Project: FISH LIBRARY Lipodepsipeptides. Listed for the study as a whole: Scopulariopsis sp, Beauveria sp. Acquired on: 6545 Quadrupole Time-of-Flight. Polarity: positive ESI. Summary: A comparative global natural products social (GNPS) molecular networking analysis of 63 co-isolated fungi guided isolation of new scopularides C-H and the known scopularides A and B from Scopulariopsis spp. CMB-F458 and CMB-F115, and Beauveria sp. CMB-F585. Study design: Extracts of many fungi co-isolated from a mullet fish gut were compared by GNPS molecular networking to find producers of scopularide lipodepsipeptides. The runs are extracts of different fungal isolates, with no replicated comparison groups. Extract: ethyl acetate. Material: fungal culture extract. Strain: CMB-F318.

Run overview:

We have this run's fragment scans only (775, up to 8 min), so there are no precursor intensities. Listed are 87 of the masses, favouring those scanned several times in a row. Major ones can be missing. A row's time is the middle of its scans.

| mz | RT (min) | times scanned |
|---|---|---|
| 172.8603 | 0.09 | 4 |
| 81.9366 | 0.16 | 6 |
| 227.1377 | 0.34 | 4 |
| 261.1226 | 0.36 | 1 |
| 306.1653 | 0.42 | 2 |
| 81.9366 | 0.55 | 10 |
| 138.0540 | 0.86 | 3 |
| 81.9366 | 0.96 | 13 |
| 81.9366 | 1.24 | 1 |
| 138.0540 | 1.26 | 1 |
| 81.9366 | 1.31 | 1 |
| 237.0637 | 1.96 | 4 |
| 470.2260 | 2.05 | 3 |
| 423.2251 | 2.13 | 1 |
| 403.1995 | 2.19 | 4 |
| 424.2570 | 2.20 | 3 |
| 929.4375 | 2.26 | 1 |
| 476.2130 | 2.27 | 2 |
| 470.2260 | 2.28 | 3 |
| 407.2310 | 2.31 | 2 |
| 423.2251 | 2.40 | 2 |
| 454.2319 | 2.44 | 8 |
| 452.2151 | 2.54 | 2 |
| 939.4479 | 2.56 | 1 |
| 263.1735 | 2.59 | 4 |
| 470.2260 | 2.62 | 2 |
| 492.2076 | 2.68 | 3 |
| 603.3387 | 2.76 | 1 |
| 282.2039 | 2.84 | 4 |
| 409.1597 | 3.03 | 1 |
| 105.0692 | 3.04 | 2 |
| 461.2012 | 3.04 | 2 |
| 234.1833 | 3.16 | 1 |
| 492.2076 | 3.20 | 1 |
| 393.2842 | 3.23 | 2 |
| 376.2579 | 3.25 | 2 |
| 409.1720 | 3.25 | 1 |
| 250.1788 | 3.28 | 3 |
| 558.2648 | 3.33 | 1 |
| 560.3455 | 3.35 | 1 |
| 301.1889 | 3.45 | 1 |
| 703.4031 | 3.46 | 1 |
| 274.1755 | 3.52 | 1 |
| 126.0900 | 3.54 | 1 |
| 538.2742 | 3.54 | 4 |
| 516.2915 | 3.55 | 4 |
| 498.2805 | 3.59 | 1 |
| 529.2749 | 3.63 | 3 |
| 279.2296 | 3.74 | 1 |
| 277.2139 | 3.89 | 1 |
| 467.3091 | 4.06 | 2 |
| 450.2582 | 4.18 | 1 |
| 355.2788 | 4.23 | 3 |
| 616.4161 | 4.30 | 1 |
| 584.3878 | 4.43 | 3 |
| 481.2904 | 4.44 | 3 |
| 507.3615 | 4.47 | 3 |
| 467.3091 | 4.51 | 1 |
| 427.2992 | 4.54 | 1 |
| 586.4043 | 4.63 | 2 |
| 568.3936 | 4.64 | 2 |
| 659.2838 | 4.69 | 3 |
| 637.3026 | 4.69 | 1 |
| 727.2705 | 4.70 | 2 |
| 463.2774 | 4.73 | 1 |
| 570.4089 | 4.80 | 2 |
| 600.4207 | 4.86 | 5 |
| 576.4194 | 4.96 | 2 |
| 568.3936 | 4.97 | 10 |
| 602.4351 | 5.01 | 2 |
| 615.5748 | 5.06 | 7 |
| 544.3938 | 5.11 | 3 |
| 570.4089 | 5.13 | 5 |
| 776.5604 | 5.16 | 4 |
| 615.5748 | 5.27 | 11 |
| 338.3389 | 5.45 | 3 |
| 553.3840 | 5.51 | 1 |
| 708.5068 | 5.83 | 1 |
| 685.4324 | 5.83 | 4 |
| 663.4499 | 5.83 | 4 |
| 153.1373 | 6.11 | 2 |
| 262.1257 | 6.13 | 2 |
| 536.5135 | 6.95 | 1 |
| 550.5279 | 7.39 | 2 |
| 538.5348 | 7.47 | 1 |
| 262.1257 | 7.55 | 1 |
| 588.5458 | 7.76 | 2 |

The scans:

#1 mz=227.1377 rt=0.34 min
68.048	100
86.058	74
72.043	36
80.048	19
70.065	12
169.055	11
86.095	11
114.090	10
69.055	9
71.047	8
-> Formula C11H18N2O3, ion [M+H]+. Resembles cyclo(L-Leu-L-4-Hyp) (CC(C)CC1NC(=O)C2CC(O)CN2C1=O) but not peak for peak; possibly an isomer.
Assigned peaks: 114.090 C6H12NO+; 86.095 C5H12N+; 86.058 C4H8NO+; 80.048 C5H6N+; 72.043 C3H6NO+; 70.065 C4H8N+; 68.048 C4H6N+

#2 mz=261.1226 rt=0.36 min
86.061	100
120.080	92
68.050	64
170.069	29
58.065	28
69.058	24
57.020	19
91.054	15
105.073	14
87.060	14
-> Ion C14H17N2O3+, likely [M+H]+ of C14H16N2O3; structure open. (p = 0.97).
Assigned peaks: 120.080 C8H10N+; 91.054 C7H7+; 86.061 C4H8NO+; 68.050 C4H6N+; 58.065 C3H8N+
Structure candidates for C14H16N2O3 [M+H]+, most likely first: cyclo(Phe-4-Hyp), O=C1C(Cc2ccccc2)N=C(O)C2CC(O)CN12 (44%); cyclo(-L-Phe-D-6-Hyp), O=C1C(Cc2ccccc2)N=C(O)C2(O)CCCN12 (21%); O=C1NC(Cc2ccccc2)C(=O)N2CCC(O)C12 (7%); 3S-hydroxylcyclo(S-Pro-S-Phe), O=C1NC(Cc2ccccc2)C(=O)N2C(O)CCC12 (6%); other (22%)

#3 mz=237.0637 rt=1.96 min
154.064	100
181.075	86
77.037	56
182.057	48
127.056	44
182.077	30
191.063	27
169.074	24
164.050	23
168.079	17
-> Ion C14H9N2O2+, likely [M+H]+ of C14H8N2O2; structure open. (p = 0.93).
Assigned peaks: 181.075 C12H9N2+ loss of C2O2; 154.064 C11H8N+ loss of C3HNO2; 77.037 C6H5+
Structure candidates for C14H8N2O2 [M+H]+, most likely first: Quinolactacide, O=C1c2c([nH]c3ccccc3c2=O)-c2cccn21 (48%); 1-hydroxy-9-oxo-10H-acridine-4-carbonitrile, N#Cc1ccc(O)c2c(=O)c3ccccc3[nH]c12 (3%); other (49%)

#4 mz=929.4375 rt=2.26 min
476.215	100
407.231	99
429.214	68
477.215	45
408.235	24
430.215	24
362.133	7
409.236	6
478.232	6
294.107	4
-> Ion C50H62N6NaO10+, likely [2M+Na]+ of C25H31N3O5; structure open. Another ion of the same compound would help confirm this. (p = 0.79)

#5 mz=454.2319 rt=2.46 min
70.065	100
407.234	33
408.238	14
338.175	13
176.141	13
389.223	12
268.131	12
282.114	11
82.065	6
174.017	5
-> Ion C25H32N3O5+, likely [M+H]+ of C25H31N3O5; structure open. (p = 0.83).
Assigned peaks: 338.175 C21H24NO3+; 282.114 C17H16NO3+; 176.141 C12H18N+; 82.065 C5H8N+; 70.065 C4H8N+
Structure candidates for C25H31N3O5 [M+H]+, most likely first: Citrinalin B, CC1(C)CC(=O)c2c(ccc3c2NC(=O)C32CC3([N+](=O)[O-])CN4CCCC4CC3C2(C)C)O1 (49%); Cycloexpansamine B, CC1(C)CC(=O)c2c(O)ccc3c2N1C(=O)C31CC2([N+](=O)[O-])CN3CCCC3CC2C1(C)C (23%); other (28%)

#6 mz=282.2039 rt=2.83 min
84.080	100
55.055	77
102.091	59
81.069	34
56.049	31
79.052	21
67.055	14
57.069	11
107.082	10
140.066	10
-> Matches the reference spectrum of 1-[2-(hydroxymethyl)pyrrolidin-1-yl]-2-methyldec-8-ene-1,3-dione. Formula C16H27NO3, ion [M+H]+, structure C(C=CC)CCCC(=O)C(C)C(=O)N1CCCC1CO.
Assigned peaks: 102.091 C5H12NO+ (piece *N1CCCC1CO); 84.080 C5H10N+; 81.069 C6H9+; 79.052 C6H7+; 67.055 C5H7+; 57.069 C4H9+ (piece *CC=CC); 56.049 C3H6N+; 55.055 C4H7+ (piece *CC=CC)

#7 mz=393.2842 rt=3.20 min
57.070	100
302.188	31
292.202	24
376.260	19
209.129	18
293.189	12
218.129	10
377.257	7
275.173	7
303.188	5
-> [M+NH4]+ of C21H33N3O3, probably CC(C)(C)C(=O)Nc1cc(NC(=O)C(C)(C)C)cc(NC(=O)C(C)(C)C)c1. (p = 0.71).
Assigned peaks: 377.257 C20H33N4O3+ loss of CH4; 376.260 C21H34N3O3+ loss of NH3; 292.202 C16H26N3O2+ (piece *Nc1cc(NC(=O)C(C)(C)C)cc(NC(=O)C(C)(C)C)c1); 275.173 C16H23N2O2+ (piece *c1cc(NC(=O)C(C)(C)C)cc(NC(=O)C(C)(C)C)c1); 218.129 C12H16N3O+; 209.129 C11H17N2O2+; 57.070 C4H9+ (piece *C(C)(C)C)
Structure candidates for C21H33N3O3 [M+NH4]+, most likely first: CC(C)(C)C(=O)Nc1cc(NC(=O)C(C)(C)C)cc(NC(=O)C(C)(C)C)c1 (71%); CC(C)(C)C(=O)Nc1cccc(NC(=O)C(C)(C)C)c1NC(=O)C(C)(C)C (4%); other (25%)

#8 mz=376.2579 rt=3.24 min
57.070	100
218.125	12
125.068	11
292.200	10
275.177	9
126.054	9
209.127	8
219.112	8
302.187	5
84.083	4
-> Comes out with scan 7, and together they fit one molecule, C21H33N3O3, as [M+NH4]+ there and [M+H]+ here. That would make the ion C21H34N3O3+.
Assigned peaks: 302.187 C17H24N3O2+ loss of C4H10O; 292.200 C16H26N3O2+ loss of C5H8O; 275.177 C16H23N2O2+; 219.112 C12H15N2O2+; 218.125 C12H16N3O+; 209.127 C11H17N2O2+; 126.054 C6H8NO2+; 57.070 C4H9+
Structure candidates for C21H33N3O3 [M+H]+, most likely first: CC(C)(C)C(=O)Nc1cc(NC(=O)C(C)(C)C)cc(NC(=O)C(C)(C)C)c1 (27%); other (73%)

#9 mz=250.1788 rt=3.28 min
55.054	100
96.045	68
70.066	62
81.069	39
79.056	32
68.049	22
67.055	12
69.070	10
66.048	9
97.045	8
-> Ion C15H24NO2+, likely [M+H]+ of C15H23NO2; structure open. (p = 0.89).
Assigned peaks: 96.045 C5H6NO+; 81.069 C6H9+; 70.066 C4H8N+; 69.070 C5H9+; 68.049 C4H6N+; 67.055 C5H7+; 55.054 C4H7+
Structure candidates for C15H23NO2 [M+H]+, most likely first: 1-(2,3-dihydro-1H-pyrrol-1-yl)-2-methyldec-8-ene-1,3-dione, CC=CCCCCC(=O)C(C)C(=O)N1C=CCC1 (23%); other (77%)

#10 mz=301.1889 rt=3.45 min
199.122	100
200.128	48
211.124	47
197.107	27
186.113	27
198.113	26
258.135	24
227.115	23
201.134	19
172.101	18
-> Ion C18H25N2O2+, likely [M+H]+ of C18H24N2O2; structure open. (p = 0.96).
Assigned peaks: 227.115 C14H15N2O+ loss of C4H10O; 211.124 C14H15N2+ loss of C4H10O2; 199.122 C13H15N2+; 197.107 C13H13N2+

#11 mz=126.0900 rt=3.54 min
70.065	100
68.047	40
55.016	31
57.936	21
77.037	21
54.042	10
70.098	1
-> Ion C7H12NO+, likely [M+H]+ of C7H11NO; structure open. A better scan would help confirm this. (p = 0.78).
Assigned peaks: 77.037 C6H5+; 70.065 C4H8N+ loss of C3H4O; 55.016 C3H3O+ loss of C4H9N
Structure candidates for C7H11NO [M+H]+, most likely first: 2-Ethyl-4,5-dimethyloxazole, CCc1nc(C)c(C)o1 (27%); other (73%)

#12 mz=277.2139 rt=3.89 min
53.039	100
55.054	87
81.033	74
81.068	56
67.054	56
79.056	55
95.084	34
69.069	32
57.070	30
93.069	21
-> Ion C18H29O2+, likely [M+H]+ of C18H28O2; structure open. (p = 0.84).
Assigned peaks: 95.084 C7H11+; 93.069 C7H9+; 81.068 C6H9+; 81.033 C5H5O+; 79.056 C6H7+; 69.069 C5H9+; 67.054 C5H7+; 57.070 C4H9+; 55.054 C4H7+; 53.039 C4H5+

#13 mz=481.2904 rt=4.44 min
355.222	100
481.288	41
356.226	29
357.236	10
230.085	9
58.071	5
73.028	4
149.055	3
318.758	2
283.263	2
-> Ion C28H42NaO5+, likely [M+Na]+ of C28H42O5; structure open. (p = 0.83).
Assigned peaks: 481.288 C28H42NaO5+ precursor; 357.236 C21H34NaO3+
Structure candidates for C28H42O5 [M+Na]+, most likely first: Chaxine B, CC(C)C(C)C=CC(C)C1CCC2C(=CC(=O)OC3(C)CCC(O)CC3=O)C(=O)CCC21C (41%); CC(C)C(C)C=CC(C)C1CCC2C(=CC(=O)OC3CCC(C)(O)C(=O)C3)C(=O)CCC21C (4%); other (55%)

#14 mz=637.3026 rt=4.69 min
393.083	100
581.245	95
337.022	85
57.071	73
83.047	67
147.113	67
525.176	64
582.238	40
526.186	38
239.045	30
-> Tentatively CC(C)(C)c1ccc(OP2(=O)OCC3(CO2)COP(=O)(Oc2ccc(C(C)(C)C)cc2C(C)(C)C)OC3)c(C(C)(C)C)c1 (C33H50O8P2, [M+H]+). (p = 0.59).
Assigned peaks: 581.245 C29H43O8P2+ loss of C4H8; 525.176 C25H35O8P2+; 393.083 C15H23O8P2+; 57.071 C4H9+
Structure candidates for C33H50O8P2 [M+H]+, most likely first: CC(C)(C)c1ccc(OP2(=O)OCC3(CO2)COP(=O)(Oc2ccc(C(C)(C)C)cc2C(C)(C)C)OC3)c(C(C)(C)C)c1 (59%); other (41%)

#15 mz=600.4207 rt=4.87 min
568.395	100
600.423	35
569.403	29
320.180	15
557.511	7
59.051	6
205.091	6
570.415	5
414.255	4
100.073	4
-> Ion C34H59NNaO6+, likely [M+Na]+ of C34H59NO6; structure open. (p = 0.80).
Assigned peaks: 600.423 C34H59NNaO6+ precursor; 570.415 C33H57NNaO5+ loss of CH2O; 568.395 C33H55NNaO5+ loss of CH4O; 414.255 C23H37NNaO4+; 320.180 C16H27NNaO4+

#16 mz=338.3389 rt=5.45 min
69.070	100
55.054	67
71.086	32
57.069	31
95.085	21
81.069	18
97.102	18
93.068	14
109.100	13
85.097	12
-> Ion C22H44NO+, likely [M+H]+ of C22H43NO; structure open. (p = 0.93). Likely class: Fatty Acyls.
Assigned peaks: 109.100 C8H13+; 97.102 C7H13+; 95.085 C7H11+; 93.068 C7H9+; 81.069 C6H9+; 71.086 C5H11+; 69.070 C5H9+; 57.069 C4H9+; 55.054 C4H7+

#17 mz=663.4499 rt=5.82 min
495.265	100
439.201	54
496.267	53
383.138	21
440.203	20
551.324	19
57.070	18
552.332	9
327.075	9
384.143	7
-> C42H63O4P, [M+H]+: Tris(2,4-di-tert-butylphenyl)phosphate or an isomer (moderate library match). CC(C)(C)c1ccc(OP(=O)(Oc2ccc(C(C)(C)C)cc2C(C)(C)C)Oc2ccc(C(C)(C)C)cc2C(C)(C)C)c(C(C)(C)C)c1.
Assigned peaks: 495.265 C30H40O4P+; 439.201 C26H32O4P+; 383.138 C22H24O4P+; 327.075 C18H16O4P+

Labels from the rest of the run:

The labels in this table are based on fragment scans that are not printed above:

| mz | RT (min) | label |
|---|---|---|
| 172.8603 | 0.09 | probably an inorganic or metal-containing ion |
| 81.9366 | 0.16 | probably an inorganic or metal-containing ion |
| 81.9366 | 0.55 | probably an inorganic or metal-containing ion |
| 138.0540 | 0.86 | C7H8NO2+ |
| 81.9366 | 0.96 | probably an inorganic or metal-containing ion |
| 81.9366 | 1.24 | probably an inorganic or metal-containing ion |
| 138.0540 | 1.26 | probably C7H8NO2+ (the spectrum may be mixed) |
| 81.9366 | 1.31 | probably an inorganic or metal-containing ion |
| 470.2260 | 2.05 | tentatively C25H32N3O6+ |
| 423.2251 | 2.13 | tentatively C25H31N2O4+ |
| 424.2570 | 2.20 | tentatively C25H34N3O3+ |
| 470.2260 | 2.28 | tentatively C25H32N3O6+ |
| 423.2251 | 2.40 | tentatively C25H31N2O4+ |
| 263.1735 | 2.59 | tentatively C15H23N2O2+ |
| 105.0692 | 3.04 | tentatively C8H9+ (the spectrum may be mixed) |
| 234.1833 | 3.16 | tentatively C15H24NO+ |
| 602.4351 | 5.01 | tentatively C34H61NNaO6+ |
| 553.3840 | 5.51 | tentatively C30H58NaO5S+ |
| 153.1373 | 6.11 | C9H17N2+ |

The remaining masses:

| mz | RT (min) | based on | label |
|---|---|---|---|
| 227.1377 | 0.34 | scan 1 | tentatively cyclo(L-Leu-L-4-Hyp) or an isomer, C11H18N2O3 [M+H]+ |
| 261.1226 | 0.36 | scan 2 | probably C14H16N2O3 [M+H]+ |
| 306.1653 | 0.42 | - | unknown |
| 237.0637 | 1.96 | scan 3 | probably C14H8N2O2 [M+H]+ |
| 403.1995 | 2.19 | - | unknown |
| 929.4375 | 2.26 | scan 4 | probably C25H31N3O5 [2M+Na]+ |
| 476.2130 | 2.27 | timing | probably [M+Na]+ of the molecule that gives 929.4375 (C25H31N3O5) |
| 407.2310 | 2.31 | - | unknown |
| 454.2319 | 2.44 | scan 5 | probably C25H31N3O5 [M+H]+ |
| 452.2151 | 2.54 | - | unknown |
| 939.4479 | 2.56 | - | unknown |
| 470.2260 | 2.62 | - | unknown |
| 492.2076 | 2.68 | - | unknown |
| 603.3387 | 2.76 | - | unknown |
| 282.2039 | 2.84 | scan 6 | putatively 1-[2-(hydroxymethyl)pyrrolidin-1-yl]-2-methyldec-8-ene-1,3-dione, C16H27NO3 [M+H]+ |
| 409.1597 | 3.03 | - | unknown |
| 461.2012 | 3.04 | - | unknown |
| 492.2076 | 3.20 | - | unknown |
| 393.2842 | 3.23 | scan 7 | likely CC(C)(C)C(=O)Nc1cc(NC(=O)C(C)(C)C)cc(NC(=O)C(C)(C)C)c1, C21H33N3O3 [M+NH4]+, usually a lab contaminant |
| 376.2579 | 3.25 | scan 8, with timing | probably [M+H]+ of the molecule that gives 393.2842 (C21H33N3O3), usually a lab contaminant |
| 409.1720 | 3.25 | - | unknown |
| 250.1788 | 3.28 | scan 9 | probably C15H23NO2 [M+H]+ |
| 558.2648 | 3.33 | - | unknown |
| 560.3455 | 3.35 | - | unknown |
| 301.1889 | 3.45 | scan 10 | probably C18H24N2O2 [M+H]+ |
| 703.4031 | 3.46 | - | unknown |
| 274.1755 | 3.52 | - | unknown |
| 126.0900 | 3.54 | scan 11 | probably C7H11NO [M+H]+ |
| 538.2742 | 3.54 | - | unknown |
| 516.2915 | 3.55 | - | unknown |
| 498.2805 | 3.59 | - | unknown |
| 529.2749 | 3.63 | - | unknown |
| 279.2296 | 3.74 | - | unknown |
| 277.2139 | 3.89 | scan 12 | probably C18H28O2 [M+H]+ |
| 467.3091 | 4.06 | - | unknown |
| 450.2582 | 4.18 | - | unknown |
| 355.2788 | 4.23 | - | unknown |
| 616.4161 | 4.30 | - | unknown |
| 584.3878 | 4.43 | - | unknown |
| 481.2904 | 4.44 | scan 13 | probably C28H42O5 [M+Na]+ |
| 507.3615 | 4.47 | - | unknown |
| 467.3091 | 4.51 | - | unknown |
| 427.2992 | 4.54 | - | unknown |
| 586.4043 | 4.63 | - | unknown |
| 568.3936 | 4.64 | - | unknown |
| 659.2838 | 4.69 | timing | probably [M+Na]+ of the molecule that gives 637.3026 (C33H50O8P2), usually a lab contaminant |
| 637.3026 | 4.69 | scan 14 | tentatively CC(C)(C)c1ccc(OP2(=O)OCC3(CO2)COP(=O)(Oc2ccc(C(C)(C)C)cc2C(C)(C)C)OC3)c(C(C)(C)C)c1, C33H50O8P2 [M+H]+, usually a lab contaminant |
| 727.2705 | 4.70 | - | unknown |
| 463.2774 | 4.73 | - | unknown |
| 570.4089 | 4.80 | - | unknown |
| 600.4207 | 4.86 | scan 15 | probably C34H59NO6 [M+Na]+ |
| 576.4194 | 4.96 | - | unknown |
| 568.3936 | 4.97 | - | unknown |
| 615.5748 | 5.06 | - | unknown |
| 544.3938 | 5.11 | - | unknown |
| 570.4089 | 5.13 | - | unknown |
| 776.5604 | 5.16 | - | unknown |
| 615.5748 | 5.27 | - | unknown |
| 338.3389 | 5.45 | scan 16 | probably C22H43NO [M+H]+ |
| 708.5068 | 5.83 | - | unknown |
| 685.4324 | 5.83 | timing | probably [M+Na]+ of the molecule that gives 663.4499 (tentatively Tris(2,4-di-tert-butylphenyl)phosphate or an isomer), usually a lab contaminant |
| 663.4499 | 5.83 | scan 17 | tentatively Tris(2,4-di-tert-butylphenyl)phosphate or an isomer, C42H63O4P [M+H]+, usually a lab contaminant |
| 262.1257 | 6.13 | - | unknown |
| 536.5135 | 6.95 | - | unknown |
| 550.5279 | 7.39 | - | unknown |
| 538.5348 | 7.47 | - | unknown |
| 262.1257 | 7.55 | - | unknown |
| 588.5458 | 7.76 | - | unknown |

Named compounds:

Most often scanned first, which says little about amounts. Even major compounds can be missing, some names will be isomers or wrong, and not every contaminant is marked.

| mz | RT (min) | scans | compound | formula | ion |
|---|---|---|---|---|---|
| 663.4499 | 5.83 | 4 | tentatively Tris(2,4-di-tert-butylphenyl)phosphate or an isomer, usually a lab contaminant | C42H63O4P | [M+H]+ |
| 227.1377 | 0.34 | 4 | tentatively cyclo(L-Leu-L-4-Hyp) or an isomer | C11H18N2O3 | [M+H]+ |
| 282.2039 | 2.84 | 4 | putatively 1-[2-(hydroxymethyl)pyrrolidin-1-yl]-2-methyldec-8-ene-1,3-dione | C16H27NO3 | [M+H]+ |
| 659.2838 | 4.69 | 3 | tentatively CC(C)(C)c1ccc(OP2(=O)OCC3(CO2)COP(=O)(Oc2ccc(C(C)(C)C)cc2C(C)(C)C)OC3)c(C(C)(C)C)c1, usually a lab contaminant | C33H50O8P2 | probably [M+Na]+ |
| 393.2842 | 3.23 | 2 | likely CC(C)(C)C(=O)Nc1cc(NC(=O)C(C)(C)C)cc(NC(=O)C(C)(C)C)c1, usually a lab contaminant | C21H33N3O3 | [M+NH4]+ |